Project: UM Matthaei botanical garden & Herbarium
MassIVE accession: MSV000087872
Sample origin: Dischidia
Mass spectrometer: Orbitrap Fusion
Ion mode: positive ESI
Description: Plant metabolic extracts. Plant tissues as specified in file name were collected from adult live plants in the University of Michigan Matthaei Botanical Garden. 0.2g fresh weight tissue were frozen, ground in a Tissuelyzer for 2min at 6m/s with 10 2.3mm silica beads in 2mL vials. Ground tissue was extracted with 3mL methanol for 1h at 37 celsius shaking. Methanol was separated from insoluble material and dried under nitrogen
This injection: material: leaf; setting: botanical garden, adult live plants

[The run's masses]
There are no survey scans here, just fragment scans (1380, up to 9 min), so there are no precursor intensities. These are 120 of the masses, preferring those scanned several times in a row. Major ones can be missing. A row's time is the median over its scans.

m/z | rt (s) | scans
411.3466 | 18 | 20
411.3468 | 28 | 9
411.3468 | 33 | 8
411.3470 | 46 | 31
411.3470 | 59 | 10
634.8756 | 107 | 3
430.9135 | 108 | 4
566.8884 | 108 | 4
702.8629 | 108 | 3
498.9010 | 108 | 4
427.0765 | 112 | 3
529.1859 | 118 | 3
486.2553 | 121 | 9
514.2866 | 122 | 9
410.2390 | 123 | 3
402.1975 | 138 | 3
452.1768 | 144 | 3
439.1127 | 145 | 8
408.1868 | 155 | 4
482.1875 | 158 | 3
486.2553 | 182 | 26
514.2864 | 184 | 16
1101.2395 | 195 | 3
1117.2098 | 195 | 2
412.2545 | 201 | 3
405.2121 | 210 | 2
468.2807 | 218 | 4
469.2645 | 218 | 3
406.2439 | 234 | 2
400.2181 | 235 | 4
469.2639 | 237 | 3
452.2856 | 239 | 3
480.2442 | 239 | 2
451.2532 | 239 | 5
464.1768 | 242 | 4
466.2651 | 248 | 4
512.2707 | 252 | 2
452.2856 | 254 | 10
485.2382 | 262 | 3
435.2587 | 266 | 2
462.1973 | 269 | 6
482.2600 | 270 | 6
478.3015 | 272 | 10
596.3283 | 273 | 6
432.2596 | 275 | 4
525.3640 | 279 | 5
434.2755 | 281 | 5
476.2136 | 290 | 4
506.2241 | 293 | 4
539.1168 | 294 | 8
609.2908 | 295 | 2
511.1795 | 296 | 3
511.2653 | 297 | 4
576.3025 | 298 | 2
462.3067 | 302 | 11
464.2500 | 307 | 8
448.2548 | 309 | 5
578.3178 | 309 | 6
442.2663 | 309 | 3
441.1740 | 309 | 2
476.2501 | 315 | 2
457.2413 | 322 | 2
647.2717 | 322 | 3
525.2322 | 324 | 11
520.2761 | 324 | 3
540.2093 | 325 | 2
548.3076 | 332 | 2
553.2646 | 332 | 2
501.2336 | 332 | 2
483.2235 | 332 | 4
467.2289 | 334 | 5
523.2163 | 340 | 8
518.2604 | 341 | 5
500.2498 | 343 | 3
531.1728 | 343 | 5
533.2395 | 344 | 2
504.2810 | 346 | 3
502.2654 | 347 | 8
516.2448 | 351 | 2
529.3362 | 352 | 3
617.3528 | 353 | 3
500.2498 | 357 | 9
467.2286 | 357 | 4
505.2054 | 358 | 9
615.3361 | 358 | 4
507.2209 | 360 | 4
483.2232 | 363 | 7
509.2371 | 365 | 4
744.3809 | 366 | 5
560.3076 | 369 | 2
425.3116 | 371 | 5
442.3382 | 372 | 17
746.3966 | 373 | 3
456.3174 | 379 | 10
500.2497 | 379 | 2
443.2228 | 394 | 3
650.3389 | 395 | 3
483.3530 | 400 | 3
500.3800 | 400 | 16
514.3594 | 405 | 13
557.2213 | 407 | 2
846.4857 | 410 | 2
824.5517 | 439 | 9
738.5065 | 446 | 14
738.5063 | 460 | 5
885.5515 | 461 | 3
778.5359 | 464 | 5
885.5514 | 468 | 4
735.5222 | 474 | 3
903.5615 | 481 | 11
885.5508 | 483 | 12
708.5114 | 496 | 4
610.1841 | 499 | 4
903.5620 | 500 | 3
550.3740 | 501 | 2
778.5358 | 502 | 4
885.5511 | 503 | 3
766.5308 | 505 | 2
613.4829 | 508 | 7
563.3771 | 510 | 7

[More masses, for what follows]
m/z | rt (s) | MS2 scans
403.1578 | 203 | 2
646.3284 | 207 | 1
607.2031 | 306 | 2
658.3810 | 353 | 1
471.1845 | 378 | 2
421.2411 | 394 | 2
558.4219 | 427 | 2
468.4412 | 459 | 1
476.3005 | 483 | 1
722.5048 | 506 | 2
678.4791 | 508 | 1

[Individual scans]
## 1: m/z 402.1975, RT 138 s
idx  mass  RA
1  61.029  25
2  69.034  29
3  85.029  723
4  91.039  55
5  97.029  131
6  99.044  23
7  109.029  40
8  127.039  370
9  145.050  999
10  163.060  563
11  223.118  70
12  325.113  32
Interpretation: Tentatively CCCOC1OC(CO)C(OC2OC(CO)C(O)C(O)C2O)C(O)C1O or a related isomer (C15H28O11, [M+NH4]+). Estimated probability 0.52. Likely class: Organooxygen compounds.
Candidates for C15H28O11 [M+NH4]+, with the chance of each: CCCOC1OC(CO)C(OC2OC(CO)C(O)C(O)C2O)C(O)C1O (12%); CCCOC1OC(COC2OC(CO)C(O)C(O)C2O)C(O)C(O)C1O (11%); not listed (77%)
Annotated peaks: 223.118 = C9H19O6+; 163.060 = C6H11O5+; 145.050 = C6H9O4+; 127.039 = C6H7O3+; 97.029 = C5H5O2+; 91.039 = C3H7O3+; 85.029 = C4H5O2+

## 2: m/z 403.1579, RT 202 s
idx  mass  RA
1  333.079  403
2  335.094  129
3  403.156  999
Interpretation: Tentatively C=CC(C)(C)OC1OC(COC2OCC(O)(CO)C2O)C(O)C(O)C1O or a related isomer (C16H28O10, [M+Na]+). Estimated probability 0.63.
Candidates for C16H28O10 [M+Na]+, with the chance of each: C=CC(C)(C)OC1OC(COC2OCC(O)(CO)C2O)C(O)C(O)C1O (28%); not listed (72%)
Annotated peaks: 403.156 = C16H28NaO10+ (precursor); 335.094 = C11H20NaO10+ loss of C5H8; 333.079 = C11H18NaO10+ loss of C5H10

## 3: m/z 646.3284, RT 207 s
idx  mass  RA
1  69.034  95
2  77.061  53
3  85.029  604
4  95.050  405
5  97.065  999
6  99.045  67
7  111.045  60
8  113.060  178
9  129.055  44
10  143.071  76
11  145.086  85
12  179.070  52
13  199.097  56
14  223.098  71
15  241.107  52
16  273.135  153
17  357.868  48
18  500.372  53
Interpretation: Tentatively COC1CC(O)OC(C)C1OC1CC(OC)C(OC2OC(C)C(OC3OC(CO)C(O)C(O)C3O)C(OC)C2O)C(C)O1 or a related isomer (C27H48O16, [M+NH4]+). Estimated probability 0.50. Likely class: Organooxygen compounds.
Candidates for C27H48O16 [M+NH4]+, with the chance of each: COC1CC(O)OC(C)C1OC1CC(OC)C(OC2OC(C)C(OC3OC(CO)C(O)C(O)C3O)C(OC)C2O)C(C)O1 (38%); not listed (62%)
Annotated peaks: 273.135 = C13H21O6+; 241.107 = C12H17O5+; 223.098 = C12H15O4+; 199.097 = C10H15O4+; 179.070 = C10H11O3+; 145.086 = C7H13O3+; 143.071 = C7H11O3+; 129.055 = C6H9O3+; 113.060 = C6H9O2+; 111.045 = C6H7O2+; 99.045 = C5H7O2+; 97.065 = C6H9O+; 95.050 = C6H7O+; 85.029 = C4H5O2+; 77.061 = C3H9O2+; 69.034 = C4H5O+

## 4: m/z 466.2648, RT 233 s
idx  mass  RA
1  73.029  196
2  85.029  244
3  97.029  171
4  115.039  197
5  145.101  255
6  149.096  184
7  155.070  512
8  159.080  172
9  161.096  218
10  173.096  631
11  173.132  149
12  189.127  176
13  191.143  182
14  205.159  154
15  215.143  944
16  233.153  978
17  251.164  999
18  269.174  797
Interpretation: Formula C21H36O10, ion [M+NH4]+. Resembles Atractyloside A (CC(C)(OC1OC(CO)C(O)C(O)C1O)C1CCC(O)(CO)C2CC(=O)C(C)(O)C2C1) but not peak for peak; possibly an isomer. Belongs to Lipids and lipid-like molecules > Prenol lipids.
Annotated peaks: 269.174 = C15H25O4+; 251.164 = C15H23O3+; 233.153 = C15H21O2+; 215.143 = C15H19O+; 205.159 = C14H21O+; 191.143 = C13H19O+; 173.132 = C13H17+; 173.096 = C12H13O+; 161.096 = C11H13O+; 159.080 = C11H11O+; 149.096 = C10H13O+; 145.101 = C11H13+; 85.029 = C4H5O2+

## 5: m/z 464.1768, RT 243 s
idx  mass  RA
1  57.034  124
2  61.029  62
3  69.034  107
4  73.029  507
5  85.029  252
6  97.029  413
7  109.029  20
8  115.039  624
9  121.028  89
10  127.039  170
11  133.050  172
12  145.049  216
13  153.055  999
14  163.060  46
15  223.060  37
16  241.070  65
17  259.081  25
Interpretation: C19H26O12, seen as [M+NH4]+. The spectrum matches Gaultherin, COC(=O)c1ccccc1OC1OC(COC2OCC(O)C(O)C2O)C(O)C(O)C1O (MSI level 2). Isomers are not excluded. (Organic oxygen compounds > Organooxygen compounds).
Annotated peaks: 259.081 = C11H15O7+; 241.070 = C11H13O6+; 223.060 = C11H11O5+; 163.060 = C6H11O5+; 153.055 = C8H9O3+; 145.049 = C6H9O4+; 133.050 = C5H9O4+; 127.039 = C6H7O3+; 121.028 = C7H5O2+; 115.039 = C5H7O3+; 109.029 = C6H5O2+; 97.029 = C5H5O2+; 85.029 = C4H5O2+; 73.029 = C3H5O2+; 69.034 = C4H5O+; 61.029 = C2H5O2+; 57.034 = C3H5O+

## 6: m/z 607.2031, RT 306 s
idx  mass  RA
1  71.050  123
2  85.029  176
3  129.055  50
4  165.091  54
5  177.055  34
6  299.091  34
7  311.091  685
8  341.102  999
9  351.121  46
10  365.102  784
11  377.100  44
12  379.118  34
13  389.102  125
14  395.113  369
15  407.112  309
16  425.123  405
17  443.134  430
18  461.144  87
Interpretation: [M+H]+, C29H34O14, COc1ccc(-c2cc(=O)c3c(O)c(C4OC(CO)C(O)C(O)C4OC4OC(C)C(O)C(O)C4O)c(OC)cc3o2)cc1, embinin [level 2] A positional isomer or stereoisomer could give the same spectrum. Class: Phenylpropanoids and polyketides / Flavonoids.
Annotated peaks: 443.134 = C23H23O9+; 425.123 = C23H21O8+; 395.113 = C22H19O7+; 379.118 = C22H19O6+; 365.102 = C21H17O6+; 351.121 = C21H19O5+; 341.102 = C19H17O6+; 311.091 = C18H15O5+; 299.091 = C17H15O5+; 129.055 = C6H9O3+; 85.029 = C4H5O2+; 71.050 = C4H7O+

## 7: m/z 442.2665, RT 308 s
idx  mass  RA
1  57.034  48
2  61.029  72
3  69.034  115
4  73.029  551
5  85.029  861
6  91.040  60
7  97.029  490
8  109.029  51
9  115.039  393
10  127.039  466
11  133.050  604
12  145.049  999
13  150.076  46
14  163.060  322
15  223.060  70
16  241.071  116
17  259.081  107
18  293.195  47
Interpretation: C19H36O10, seen as [M+NH4]+. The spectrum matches 2-octoxy-6-[[(2S,3R,4S,5R)-3,4,5-trihydroxyoxan-2-yl]oxymethyl]oxane-3,4,5-triol, CCCCCCCCOC1OC(COC2OCC(O)C(O)C2O)C(O)C(O)C1O (MSI level 2). A positional isomer or stereoisomer could give the same spectrum. Class: Lipids and lipid-like molecules / Fatty Acyls.
Annotated peaks: 293.195 = C14H29O6+; 241.071 = C11H13O6+; 223.060 = C11H11O5+; 163.060 = C6H11O5+; 150.076 = C5H12NO4+; 145.049 = C6H9O4+; 133.050 = C5H9O4+; 127.039 = C6H7O3+; 115.039 = C5H7O3+; 109.029 = C6H5O2+; 97.029 = C5H5O2+; 91.040 = C3H7O3+; 85.029 = C4H5O2+; 73.029 = C3H5O2+; 69.034 = C4H5O+; 61.029 = C2H5O2+; 57.034 = C3H5O+

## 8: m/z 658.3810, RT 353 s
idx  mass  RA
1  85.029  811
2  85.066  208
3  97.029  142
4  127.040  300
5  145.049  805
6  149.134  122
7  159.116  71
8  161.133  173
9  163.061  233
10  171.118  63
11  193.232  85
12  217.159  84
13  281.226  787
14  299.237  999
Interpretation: Tentatively CC(=O)C1CCC2C3CC=C4CC(OC5OC(CO)C(O)C(O)C5OC5OC(CO)C(O)C(O)C5O)CCC4(C)C3CCC12C or a related isomer (C33H52O12, [M+NH4]+). Estimated probability 0.51. Likely class: Steroids and steroid derivatives.
Candidates for C33H52O12 [M+NH4]+, with the chance of each: CC(=O)C1CCC2C3CC=C4CC(OC5OC(CO)C(O)C(O)C5OC5OC(CO)C(O)C(O)C5O)CCC4(C)C3CCC12C (10%); CC(=O)C1CCC2C3CC=C4CC(OC5OC(COC6OC(CO)C(O)C(O)C6O)C(O)C(O)C5O)CCC4(C)C3CCC12C (7%); CC(=O)C1CCC2C3CC=C4CC(OC5OC(CO)C(OC6OC(CO)C(O)C(O)C6O)C(O)C5O)CCC4(C)C3CCC12C (in silico) (3%); not listed (80%)
Annotated peaks: 299.237 = C21H31O+; 281.226 = C21H29+; 217.159 = C15H21O+; 171.118 = C13H15+; 163.061 = C6H11O5+; 161.133 = C12H17+; 159.116 = C12H15+; 145.049 = C6H9O4+; 127.040 = C6H7O3+; 97.029 = C5H5O2+; 85.066 = C5H9O+; 85.029 = C4H5O2+

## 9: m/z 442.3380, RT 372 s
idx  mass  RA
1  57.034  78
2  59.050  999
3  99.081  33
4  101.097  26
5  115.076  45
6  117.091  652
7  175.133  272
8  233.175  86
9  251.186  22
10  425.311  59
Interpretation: Likely PPG (7), CC(O)COC(C)COC(C)COC(C)COC(C)COC(C)COC(C)CO (C21H44O8, [M+NH4]+). Estimated probability 0.86. Likely class: Organooxygen compounds.
Candidates for C21H44O8 [M+NH4]+, with the chance of each: PPG (7), CC(O)COC(C)COC(C)COC(C)COC(C)COC(C)COC(C)CO (86%); CC(O)COCC(C)OCC(C)OCC(C)OCC(C)OCC(C)OCC(C)O (3%); not listed (11%)
Annotated peaks: 425.311 = C21H45O8+ loss of NH3; 233.175 = C12H25O4+; 175.133 = C9H19O3+; 117.091 = C6H13O2+; 115.076 = C6H11O2+; 59.050 = C3H7O+; 57.034 = C3H5O+

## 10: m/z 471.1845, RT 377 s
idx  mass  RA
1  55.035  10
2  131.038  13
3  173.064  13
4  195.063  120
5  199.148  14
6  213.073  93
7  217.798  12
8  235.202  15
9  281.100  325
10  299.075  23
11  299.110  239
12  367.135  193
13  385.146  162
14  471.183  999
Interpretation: Likely CC(O)CC(=O)OC(C)CC(=O)OC(C)CC(=O)OC(C)CC(=O)OC(C)CC(=O)O (C20H32O11, [M+Na]+). Estimated probability 0.78. Likely class: Carboxylic acids and derivatives.
Candidates for C20H32O11 [M+Na]+, with the chance of each: CC(O)CC(=O)OC(C)CC(=O)OC(C)CC(=O)OC(C)CC(=O)OC(C)CC(=O)O (78%); not listed (22%)
Annotated peaks: 471.183 = C20H32NaO11+ (precursor); 385.146 = C16H26NaO9+ loss of C4H6O2; 367.135 = C16H24NaO8+; 299.110 = C12H20NaO7+; 281.100 = C12H18NaO6+; 213.073 = C8H14NaO5+; 199.148 = C15H19+; 195.063 = C8H12NaO4+

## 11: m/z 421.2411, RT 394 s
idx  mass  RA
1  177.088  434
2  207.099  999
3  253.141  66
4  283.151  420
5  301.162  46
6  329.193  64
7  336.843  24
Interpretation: Likely COCOCN(COC)c1nc(N(COC)COC)nc(N(COC)COC)n1 (C16H32N6O7, [M+H]+). Estimated probability 0.75. Likely class: Organonitrogen compounds.
Candidates for C16H32N6O7 [M+H]+, with the chance of each: COCOCN(COC)c1nc(N(COC)COC)nc(N(COC)COC)n1 (75%); not listed (25%)
Annotated peaks: 329.193 = C13H25N6O4+ loss of C3H8O3; 301.162 = C11H21N6O4+; 283.151 = C10H23N2O7+; 253.141 = C9H21N2O6+; 177.088 = C7H9N6+

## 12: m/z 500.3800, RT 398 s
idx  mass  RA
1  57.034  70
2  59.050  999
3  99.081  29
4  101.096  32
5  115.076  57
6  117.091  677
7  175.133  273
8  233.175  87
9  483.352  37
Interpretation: Likely PPG (8), CC(O)COC(C)COC(C)COC(C)COC(C)COC(C)COC(C)COC(C)CO (C24H50O9, [M+NH4]+). Estimated probability 0.72. Likely class: Organooxygen compounds.
Candidates for C24H50O9 [M+NH4]+, with the chance of each: PPG (8), CC(O)COC(C)COC(C)COC(C)COC(C)COC(C)COC(C)COC(C)CO (72%); CC(O)COC(C)COC(C)COC(C)COCC(C)OCC(C)OCC(C)OCC(C)O (6%); not listed (22%)
Annotated peaks: 233.175 = C12H25O4+; 175.133 = C9H19O3+; 117.091 = C6H13O2+; 115.076 = C6H11O2+; 59.050 = C3H7O+; 57.034 = C3H5O+

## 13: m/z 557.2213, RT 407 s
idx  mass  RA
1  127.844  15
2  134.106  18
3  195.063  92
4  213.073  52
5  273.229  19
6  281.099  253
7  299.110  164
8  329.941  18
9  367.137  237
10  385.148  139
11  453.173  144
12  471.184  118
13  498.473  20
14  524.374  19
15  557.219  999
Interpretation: Likely CC(O)CC(=O)OC(C)CC(=O)OC(C)CC(=O)OC(C)CC(=O)OC(C)CC(=O)OC(C)CC(=O)O (C24H38O13, [M+Na]+). Estimated probability 0.79. Likely class: Carboxylic acids and derivatives.
Candidates for C24H38O13 [M+Na]+, with the chance of each: CC(O)CC(=O)OC(C)CC(=O)OC(C)CC(=O)OC(C)CC(=O)OC(C)CC(=O)OC(C)CC(=O)O (79%); not listed (21%)
Annotated peaks: 557.219 = C24H38NaO13+ (precursor); 471.184 = C20H32NaO11+ loss of C4H6O2; 453.173 = C20H30NaO10+; 367.137 = C16H24NaO8+; 299.110 = C12H20NaO7+; 281.099 = C12H18NaO6+; 213.073 = C8H14NaO5+; 195.063 = C8H12NaO4+

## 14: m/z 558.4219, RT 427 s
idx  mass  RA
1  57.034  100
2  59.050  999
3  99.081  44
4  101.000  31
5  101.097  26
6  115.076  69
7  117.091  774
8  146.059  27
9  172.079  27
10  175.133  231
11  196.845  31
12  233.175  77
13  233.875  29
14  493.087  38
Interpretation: [M+NH4]+ of C27H56O10: PPG (9), CC(O)COC(C)COC(C)COC(C)COC(C)COC(C)COC(C)COC(C)COC(C)CO. Estimated probability 0.96. Likely class: Organooxygen compounds.
Candidates for C27H56O10 [M+NH4]+, with the chance of each: PPG (9), CC(O)COC(C)COC(C)COC(C)COC(C)COC(C)COC(C)COC(C)COC(C)CO (96%); not listed (4%)
Annotated peaks: 233.175 = C12H25O4+; 175.133 = C9H19O3+; 117.091 = C6H13O2+; 115.076 = C6H11O2+; 99.081 = C6H11O+; 59.050 = C3H7O+; 57.034 = C3H5O+

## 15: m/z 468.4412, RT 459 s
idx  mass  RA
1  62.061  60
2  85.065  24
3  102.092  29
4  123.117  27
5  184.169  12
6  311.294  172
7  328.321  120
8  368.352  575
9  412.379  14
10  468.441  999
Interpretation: [M+H]+ of C29H57NO3; probably CCCCCCCCCCCCCCCCCC(=O)OCCN1C(C)(C)CC(O)CC1(C)C or a near isomer. Estimated probability 0.71. Likely class: Fatty Acyls.
Annotated peaks: 468.441 = C29H58NO3+ (precursor); 368.352 = C23H46NO2+; 328.321 = C20H42NO2+; 311.294 = C20H39O2+; 123.117 = C9H15+; 102.092 = C5H12NO+; 85.065 = C5H9O+; 62.061 = C2H8NO+

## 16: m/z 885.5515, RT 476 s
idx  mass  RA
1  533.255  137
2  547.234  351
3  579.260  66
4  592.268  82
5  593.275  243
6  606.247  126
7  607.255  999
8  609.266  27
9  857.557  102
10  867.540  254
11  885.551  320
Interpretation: Tentatively Pheophytin-b, C=Cc1c(C)c2cc3nc(c4c5[nH]c(cc6nc(cc1[nH]2)C(C=O)=C6CC)c(C)c5C(=O)C4C(=O)OC)C(CCC(=O)OCC=C(C)CCCC(C)CCCC(C)CCCC(C)C)C3C or a related isomer (C55H72N4O6, [M+H]+). Estimated probability 0.60. Likely class: Tetrapyrroles and derivatives. A better scan would help confirm this.
Annotated peaks: 885.551 = C55H73N4O6+ (precursor); 867.540 = C55H71N4O5+ loss of H2O; 857.557 = C54H73N4O5+ loss of CO; 607.255 = C35H35N4O6+; 606.247 = C35H34N4O6+•; 593.275 = C35H37N4O5+; 592.268 = C37H38NO6+; 579.260 = C34H35N4O5+; 547.234 = C33H31N4O4+; 533.255 = C33H33N4O3+

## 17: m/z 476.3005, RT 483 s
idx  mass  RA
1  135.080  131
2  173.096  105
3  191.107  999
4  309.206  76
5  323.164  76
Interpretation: Likely CCCCOCCOCC(O)COc1ccc(C(C)(C)c2ccc(OCC3CO3)cc2)cc1 (C27H38O6, [M+NH4]+). Estimated probability 0.78. Likely class: Benzene and substituted derivatives.
Candidates for C27H38O6 [M+NH4]+, with the chance of each: CCCCOCCOCC(O)COc1ccc(C(C)(C)c2ccc(OCC3CO3)cc2)cc1 (78%); not listed (22%)
Annotated peaks: 309.206 = C18H29O4+; 191.107 = C12H15O2+; 173.096 = C12H13O+; 135.080 = C9H11O+

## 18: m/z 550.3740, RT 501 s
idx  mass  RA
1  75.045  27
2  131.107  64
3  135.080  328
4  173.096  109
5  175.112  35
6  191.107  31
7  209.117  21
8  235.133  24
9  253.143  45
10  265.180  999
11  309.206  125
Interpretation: [M+NH4]+ of C31H48O7; best candidate, uncertain: CCCCOCCOCC(O)COc1ccc(C(C)(C)c2ccc(OCC(O)COCCCC)cc2)cc1. Estimated probability 0.65. Likely class: Benzene and substituted derivatives.
Candidates for C31H48O7 [M+NH4]+, with the chance of each: CCCCOCCOCC(O)COc1ccc(C(C)(C)c2ccc(OCC(O)COCCCC)cc2)cc1 (65%); CC(C)COCCOCC(O)COc1ccc(C(C)(C)c2ccc(OCC(O)COCC(C)C)cc2)cc1 (in silico) (3%); not listed (32%)
Annotated peaks: 309.206 = C18H29O4+; 265.180 = C16H25O3+; 253.143 = C14H21O4+; 173.096 = C12H13O+; 135.080 = C9H11O+; 131.107 = C7H15O2+

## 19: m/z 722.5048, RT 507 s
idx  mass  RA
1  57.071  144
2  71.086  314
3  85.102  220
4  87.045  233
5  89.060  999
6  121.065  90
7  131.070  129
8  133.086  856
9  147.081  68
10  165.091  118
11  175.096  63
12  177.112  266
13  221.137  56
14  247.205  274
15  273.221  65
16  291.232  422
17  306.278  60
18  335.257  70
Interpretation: Tentatively CCCCCCCCCc1ccc(OCCOCCOCCOCCOCCOCCOCCOCCOCCOCCOCCO)cc1 or a related isomer (C37H68O12, [M+NH4]+). Estimated probability 0.53. Likely class: Phenol ethers.
Candidates for C37H68O12 [M+NH4]+, with the chance of each: CCCCCCCCCc1ccc(OCCOCCOCCOCCOCCOCCOCCOCCOCCOCCOCCO)cc1 (37%); CCCCCCC(C)(C)c1ccc(OCCOCCOCCOCCOCCOCCOCCOCCOCCOCCOCCO)cc1 (11%); CCC(C)CCC(CC)c1ccc(OCCOCCOCCOCCOCCOCCOCCOCCOCCOCCOCCO)cc1 (6%); not listed (46%)
Annotated peaks: 335.257 = C21H35O3+; 306.278 = C20H36NO+; 291.232 = C19H31O2+; 273.221 = C19H29O+; 247.205 = C17H27O+; 177.112 = C8H17O4+; 175.096 = C8H15O4+; 165.091 = C10H13O2+; 147.081 = C10H11O+; 133.086 = C6H13O3+; 131.070 = C6H11O3+; 121.065 = C8H9O+; 89.060 = C4H9O2+; 87.045 = C4H7O2+; 85.102 = C6H13+; 71.086 = C5H11+; 57.071 = C4H9+

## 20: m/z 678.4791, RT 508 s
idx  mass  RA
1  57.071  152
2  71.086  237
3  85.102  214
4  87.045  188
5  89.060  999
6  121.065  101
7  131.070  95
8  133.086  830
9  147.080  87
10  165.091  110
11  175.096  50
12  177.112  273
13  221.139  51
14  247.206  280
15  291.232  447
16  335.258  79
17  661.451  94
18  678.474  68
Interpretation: Tentatively CCCCCCCCCc1ccc(OCCOCCOCCOCCOCCOCCOCCOCCOCCOCCO)cc1 or a related isomer (C35H64O11, [M+NH4]+). Estimated probability 0.52.
Candidates for C35H64O11 [M+NH4]+, with the chance of each: CCCCCCCCCc1ccc(OCCOCCOCCOCCOCCOCCOCCOCCOCCOCCO)cc1 (17%); CCCCCCC(C)(C)c1ccc(OCCOCCOCCOCCOCCOCCOCCOCCOCCOCCO)cc1 (14%); CC(C)CC(C)CC(C)c1ccc(OCCOCCOCCOCCOCCOCCOCCOCCOCCOCCO)cc1 (6%); not listed (63%)
Annotated peaks: 678.474 = C35H68NO11+ (precursor); 661.451 = C35H65O11+ loss of NH3; 335.258 = C21H35O3+; 291.232 = C19H31O2+; 247.206 = C17H27O+; 221.139 = C10H21O5+; 177.112 = C8H17O4+; 175.096 = C8H15O4+; 165.091 = C10H13O2+; 147.080 = C10H11O+; 133.086 = C6H13O3+; 131.070 = C6H11O3+; 121.065 = C8H9O+; 89.060 = C4H9O2+; 87.045 = C4H7O2+; 85.102 = C6H13+; 71.086 = C5H11+; 57.071 = C4H9+

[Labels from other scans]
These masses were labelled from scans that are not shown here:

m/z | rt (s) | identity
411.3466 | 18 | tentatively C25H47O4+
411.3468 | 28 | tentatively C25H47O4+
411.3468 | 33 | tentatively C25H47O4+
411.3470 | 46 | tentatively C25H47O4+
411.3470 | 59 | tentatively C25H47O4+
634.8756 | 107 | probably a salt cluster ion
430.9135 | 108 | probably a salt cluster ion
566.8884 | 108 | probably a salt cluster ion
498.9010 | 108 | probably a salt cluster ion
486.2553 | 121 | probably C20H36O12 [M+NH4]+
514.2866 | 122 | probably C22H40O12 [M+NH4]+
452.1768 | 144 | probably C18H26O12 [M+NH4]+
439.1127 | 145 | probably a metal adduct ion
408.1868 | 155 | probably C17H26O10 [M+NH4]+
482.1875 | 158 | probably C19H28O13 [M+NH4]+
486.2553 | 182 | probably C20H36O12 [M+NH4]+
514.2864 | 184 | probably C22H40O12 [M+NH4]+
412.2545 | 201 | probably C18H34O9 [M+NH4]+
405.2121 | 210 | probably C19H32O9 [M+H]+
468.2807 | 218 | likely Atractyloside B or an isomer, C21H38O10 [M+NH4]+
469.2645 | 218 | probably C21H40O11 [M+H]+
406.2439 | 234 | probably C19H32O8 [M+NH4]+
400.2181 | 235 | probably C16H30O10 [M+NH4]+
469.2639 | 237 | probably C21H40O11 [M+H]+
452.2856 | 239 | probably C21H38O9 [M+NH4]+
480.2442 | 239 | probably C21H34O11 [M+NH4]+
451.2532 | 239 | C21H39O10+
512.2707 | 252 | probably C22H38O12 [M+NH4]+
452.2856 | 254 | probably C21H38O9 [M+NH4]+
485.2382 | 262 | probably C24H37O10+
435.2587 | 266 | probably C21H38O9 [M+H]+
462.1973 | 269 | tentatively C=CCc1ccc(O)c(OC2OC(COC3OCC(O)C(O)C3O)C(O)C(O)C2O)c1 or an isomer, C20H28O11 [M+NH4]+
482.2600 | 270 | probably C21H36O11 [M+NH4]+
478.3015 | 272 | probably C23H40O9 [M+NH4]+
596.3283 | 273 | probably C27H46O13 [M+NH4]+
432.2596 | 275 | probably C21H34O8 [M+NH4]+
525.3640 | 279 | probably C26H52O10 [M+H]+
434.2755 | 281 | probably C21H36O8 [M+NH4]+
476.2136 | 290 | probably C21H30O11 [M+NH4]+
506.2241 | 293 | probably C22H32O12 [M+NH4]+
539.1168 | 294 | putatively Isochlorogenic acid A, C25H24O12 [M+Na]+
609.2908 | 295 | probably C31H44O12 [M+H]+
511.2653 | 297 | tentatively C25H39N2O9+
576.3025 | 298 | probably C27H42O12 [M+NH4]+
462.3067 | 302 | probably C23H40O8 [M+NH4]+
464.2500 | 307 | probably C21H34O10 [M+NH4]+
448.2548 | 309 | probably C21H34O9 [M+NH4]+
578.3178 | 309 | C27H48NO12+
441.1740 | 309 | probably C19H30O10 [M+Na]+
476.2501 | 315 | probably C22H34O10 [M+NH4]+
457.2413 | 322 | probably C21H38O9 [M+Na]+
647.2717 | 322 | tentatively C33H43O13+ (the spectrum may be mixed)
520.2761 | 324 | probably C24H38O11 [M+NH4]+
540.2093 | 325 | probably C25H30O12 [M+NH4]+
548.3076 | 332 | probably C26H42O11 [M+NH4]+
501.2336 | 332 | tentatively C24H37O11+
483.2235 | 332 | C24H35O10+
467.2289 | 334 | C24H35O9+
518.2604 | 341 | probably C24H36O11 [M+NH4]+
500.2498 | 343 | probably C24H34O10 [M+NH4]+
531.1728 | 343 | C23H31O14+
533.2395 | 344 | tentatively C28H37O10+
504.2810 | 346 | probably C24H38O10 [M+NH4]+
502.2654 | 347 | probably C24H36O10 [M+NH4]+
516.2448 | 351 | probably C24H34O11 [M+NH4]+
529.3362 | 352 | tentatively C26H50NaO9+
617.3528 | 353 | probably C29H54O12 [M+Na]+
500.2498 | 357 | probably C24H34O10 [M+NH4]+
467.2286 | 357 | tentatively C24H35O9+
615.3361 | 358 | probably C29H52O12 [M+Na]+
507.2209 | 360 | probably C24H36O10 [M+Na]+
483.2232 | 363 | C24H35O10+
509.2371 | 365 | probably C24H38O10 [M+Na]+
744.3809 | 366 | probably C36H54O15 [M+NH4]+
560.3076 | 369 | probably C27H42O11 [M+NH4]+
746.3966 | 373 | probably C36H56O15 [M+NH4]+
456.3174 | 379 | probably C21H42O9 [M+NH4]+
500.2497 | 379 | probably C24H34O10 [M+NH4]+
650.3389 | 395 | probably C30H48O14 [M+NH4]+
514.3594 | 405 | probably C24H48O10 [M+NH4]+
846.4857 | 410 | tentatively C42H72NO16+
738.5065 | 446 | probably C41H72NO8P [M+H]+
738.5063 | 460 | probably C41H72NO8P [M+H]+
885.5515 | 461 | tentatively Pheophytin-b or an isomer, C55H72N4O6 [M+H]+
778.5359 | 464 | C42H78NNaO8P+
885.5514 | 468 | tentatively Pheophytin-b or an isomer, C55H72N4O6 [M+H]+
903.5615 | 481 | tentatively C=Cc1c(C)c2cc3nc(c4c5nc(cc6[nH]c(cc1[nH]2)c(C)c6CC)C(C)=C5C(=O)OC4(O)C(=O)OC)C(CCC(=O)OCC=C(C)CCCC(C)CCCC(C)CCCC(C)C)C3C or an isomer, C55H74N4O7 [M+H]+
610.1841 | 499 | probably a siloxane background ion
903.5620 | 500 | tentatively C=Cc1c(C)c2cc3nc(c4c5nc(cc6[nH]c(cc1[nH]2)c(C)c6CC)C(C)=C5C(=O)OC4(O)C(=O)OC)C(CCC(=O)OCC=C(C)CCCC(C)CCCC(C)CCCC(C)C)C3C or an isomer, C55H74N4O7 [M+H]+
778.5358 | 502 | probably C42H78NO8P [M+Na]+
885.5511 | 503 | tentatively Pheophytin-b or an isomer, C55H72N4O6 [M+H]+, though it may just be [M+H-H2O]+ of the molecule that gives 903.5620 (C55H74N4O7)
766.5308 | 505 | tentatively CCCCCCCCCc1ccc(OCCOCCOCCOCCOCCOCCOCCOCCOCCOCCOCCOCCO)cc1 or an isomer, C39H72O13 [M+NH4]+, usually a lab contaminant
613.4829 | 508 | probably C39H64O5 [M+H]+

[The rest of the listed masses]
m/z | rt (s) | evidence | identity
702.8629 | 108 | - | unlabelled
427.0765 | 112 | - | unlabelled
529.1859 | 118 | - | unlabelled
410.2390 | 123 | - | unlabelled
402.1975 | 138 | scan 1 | tentatively CCCOC1OC(CO)C(OC2OC(CO)C(O)C(O)C2O)C(O)C1O or an isomer, C15H28O11 [M+NH4]+
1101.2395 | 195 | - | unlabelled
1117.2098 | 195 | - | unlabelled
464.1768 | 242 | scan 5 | putatively Gaultherin or an isomer, C19H26O12 [M+NH4]+
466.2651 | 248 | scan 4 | tentatively Atractyloside A or an isomer, C21H36O10 [M+NH4]+
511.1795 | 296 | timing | probably [M+Na]+ of the molecule that gives 506.2241 (C22H32O12)
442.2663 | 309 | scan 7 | putatively 2-octoxy-6-[[(2S,3R,4S,5R)-3,4,5-trihydroxyoxan-2-yl]oxymethyl]oxane-3,4,5-triol or an isomer, C19H36O10 [M+NH4]+
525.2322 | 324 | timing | probably [M+Na]+ of the molecule that gives 520.2761 (C24H38O11)
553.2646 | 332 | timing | probably [M+Na]+ of the molecule that gives 548.3076 (C26H42O11)
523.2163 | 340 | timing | probably [M+Na]+ of the molecule that gives 518.2604 (C24H36O11)
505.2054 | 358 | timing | probably [M+Na]+ of the molecule that gives 500.2498 (C24H34O10)
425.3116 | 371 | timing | probably [M+H]+ of the molecule that gives 442.3382 (likely PPG (7)), usually a lab contaminant
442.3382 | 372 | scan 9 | likely PPG (7), C21H44O8 [M+NH4]+, usually a lab contaminant
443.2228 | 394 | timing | probably [M+Na]+ of the molecule that gives 421.2411 (likely COCOCN(COC)c1nc(N(COC)COC)nc(N(COC)COC)n1), usually a lab contaminant
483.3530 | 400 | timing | probably [M+H]+ of the molecule that gives 500.3800 (likely PPG (8)), usually a lab contaminant
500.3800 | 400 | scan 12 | likely PPG (8), C24H50O9 [M+NH4]+, usually a lab contaminant
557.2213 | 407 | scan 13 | likely CC(O)CC(=O)OC(C)CC(=O)OC(C)CC(=O)OC(C)CC(=O)OC(C)CC(=O)OC(C)CC(=O)O, C24H38O13 [M+Na]+, usually a lab contaminant
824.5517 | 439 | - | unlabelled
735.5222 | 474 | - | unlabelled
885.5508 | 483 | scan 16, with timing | tentatively Pheophytin-b or an isomer, C55H72N4O6 [M+H]+, though it may just be [M+H-H2O]+ of the molecule that gives 903.5615 (C55H74N4O7)
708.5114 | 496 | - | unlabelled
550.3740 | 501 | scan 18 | tentatively CCCCOCCOCC(O)COc1ccc(C(C)(C)c2ccc(OCC(O)COCCCC)cc2)cc1, C31H48O7 [M+NH4]+, usually a lab contaminant
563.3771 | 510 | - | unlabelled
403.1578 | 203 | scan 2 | tentatively C=CC(C)(C)OC1OC(COC2OCC(O)(CO)C2O)C(O)C(O)C1O or an isomer, C16H28O10 [M+Na]+
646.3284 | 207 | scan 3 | tentatively COC1CC(O)OC(C)C1OC1CC(OC)C(OC2OC(C)C(OC3OC(CO)C(O)C(O)C3O)C(OC)C2O)C(C)O1 or an isomer, C27H48O16 [M+NH4]+
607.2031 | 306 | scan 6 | putatively embinin or an isomer, C29H34O14 [M+H]+
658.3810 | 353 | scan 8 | tentatively CC(=O)C1CCC2C3CC=C4CC(OC5OC(CO)C(O)C(O)C5OC5OC(CO)C(O)C(O)C5O)CCC4(C)C3CCC12C or an isomer, C33H52O12 [M+NH4]+
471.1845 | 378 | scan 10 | likely CC(O)CC(=O)OC(C)CC(=O)OC(C)CC(=O)OC(C)CC(=O)OC(C)CC(=O)O, C20H32O11 [M+Na]+
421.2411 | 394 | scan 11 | likely COCOCN(COC)c1nc(N(COC)COC)nc(N(COC)COC)n1, C16H32N6O7 [M+H]+, usually a lab contaminant
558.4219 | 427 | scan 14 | PPG (9), C27H56O10 [M+NH4]+, usually a lab contaminant
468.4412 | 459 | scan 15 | likely CCCCCCCCCCCCCCCCCC(=O)OCCN1C(C)(C)CC(O)CC1(C)C or an isomer, C29H57NO3 [M+H]+, usually a lab contaminant
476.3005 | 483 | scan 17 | likely CCCCOCCOCC(O)COc1ccc(C(C)(C)c2ccc(OCC3CO3)cc2)cc1, C27H38O6 [M+NH4]+, usually a lab contaminant
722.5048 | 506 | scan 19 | tentatively CCCCCCCCCc1ccc(OCCOCCOCCOCCOCCOCCOCCOCCOCCOCCOCCO)cc1 or an isomer, C37H68O12 [M+NH4]+, usually a lab contaminant
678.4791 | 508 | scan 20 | tentatively CCCCCCCCCc1ccc(OCCOCCOCCOCCOCCOCCOCCOCCOCCOCCO)cc1 or an isomer, C35H64O11 [M+NH4]+, usually a lab contaminant

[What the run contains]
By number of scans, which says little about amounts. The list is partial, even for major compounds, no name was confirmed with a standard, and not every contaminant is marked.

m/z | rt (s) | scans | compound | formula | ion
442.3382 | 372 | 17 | likely PPG (7), usually a lab contaminant | C21H44O8 | [M+NH4]+
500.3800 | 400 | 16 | likely PPG (8), usually a lab contaminant | C24H50O9 | [M+NH4]+
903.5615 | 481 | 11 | tentatively C=Cc1c(C)c2cc3nc(c4c5nc(cc6[nH]c(cc1[nH]2)c(C)c6CC)C(C)=C5C(=O)OC4(O)C(=O)OC)C(CCC(=O)OCC=C(C)CCCC(C)CCCC(C)CCCC(C)C)C3C or an isomer | C55H74N4O7 | [M+H]+
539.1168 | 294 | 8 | putatively Isochlorogenic acid A | C25H24O12 | [M+Na]+
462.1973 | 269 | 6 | tentatively C=CCc1ccc(O)c(OC2OC(COC3OCC(O)C(O)C3O)C(O)C(O)C2O)c1 or an isomer | C20H28O11 | [M+NH4]+
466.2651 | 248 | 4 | tentatively Atractyloside A or an isomer | C21H36O10 | [M+NH4]+
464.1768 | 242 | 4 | putatively Gaultherin or an isomer | C19H26O12 | [M+NH4]+
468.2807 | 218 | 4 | likely Atractyloside B or an isomer | C21H38O10 | [M+NH4]+
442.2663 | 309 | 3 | putatively 2-octoxy-6-[[(2S,3R,4S,5R)-3,4,5-trihydroxyoxan-2-yl]oxymethyl]oxane-3,4,5-triol or an isomer | C19H36O10 | [M+NH4]+
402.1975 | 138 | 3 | tentatively CCCOC1OC(CO)C(OC2OC(CO)C(O)C(O)C2O)C(O)C1O or an isomer | C15H28O11 | [M+NH4]+
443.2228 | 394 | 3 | likely COCOCN(COC)c1nc(N(COC)COC)nc(N(COC)COC)n1, usually a lab contaminant | C16H32N6O7 | probably [M+Na]+
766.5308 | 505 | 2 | tentatively CCCCCCCCCc1ccc(OCCOCCOCCOCCOCCOCCOCCOCCOCCOCCOCCOCCO)cc1 or an isomer, usually a lab contaminant | C39H72O13 | [M+NH4]+
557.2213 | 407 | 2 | likely CC(O)CC(=O)OC(C)CC(=O)OC(C)CC(=O)OC(C)CC(=O)OC(C)CC(=O)OC(C)CC(=O)O, usually a lab contaminant | C24H38O13 | [M+Na]+
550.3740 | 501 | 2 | tentatively CCCCOCCOCC(O)COc1ccc(C(C)(C)c2ccc(OCC(O)COCCCC)cc2)cc1, usually a lab contaminant | C31H48O7 | [M+NH4]+
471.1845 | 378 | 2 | likely CC(O)CC(=O)OC(C)CC(=O)OC(C)CC(=O)OC(C)CC(=O)OC(C)CC(=O)O | C20H32O11 | [M+Na]+
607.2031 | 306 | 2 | putatively embinin or an isomer | C29H34O14 | [M+H]+
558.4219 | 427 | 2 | PPG (9), usually a lab contaminant | C27H56O10 | [M+NH4]+
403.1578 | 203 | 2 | tentatively C=CC(C)(C)OC1OC(COC2OCC(O)(CO)C2O)C(O)C(O)C1O or an isomer | C16H28O10 | [M+Na]+
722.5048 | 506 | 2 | tentatively CCCCCCCCCc1ccc(OCCOCCOCCOCCOCCOCCOCCOCCOCCOCCOCCO)cc1 or an isomer, usually a lab contaminant | C37H68O12 | [M+NH4]+
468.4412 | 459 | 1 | likely CCCCCCCCCCCCCCCCCC(=O)OCCN1C(C)(C)CC(O)CC1(C)C or an isomer, usually a lab contaminant | C29H57NO3 | [M+H]+
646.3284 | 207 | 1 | tentatively COC1CC(O)OC(C)C1OC1CC(OC)C(OC2OC(C)C(OC3OC(CO)C(O)C(O)C3O)C(OC)C2O)C(C)O1 or an isomer | C27H48O16 | [M+NH4]+
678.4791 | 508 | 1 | tentatively CCCCCCCCCc1ccc(OCCOCCOCCOCCOCCOCCOCCOCCOCCOCCO)cc1 or an isomer, usually a lab contaminant | C35H64O11 | [M+NH4]+
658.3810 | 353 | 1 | tentatively CC(=O)C1CCC2C3CC=C4CC(OC5OC(CO)C(O)C(O)C5OC5OC(CO)C(O)C(O)C5O)CCC4(C)C3CCC12C or an isomer | C33H52O12 | [M+NH4]+
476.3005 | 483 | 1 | likely CCCCOCCOCC(O)COc1ccc(C(C)(C)c2ccc(OCC3CO3)cc2)cc1, usually a lab contaminant | C27H38O6 | [M+NH4]+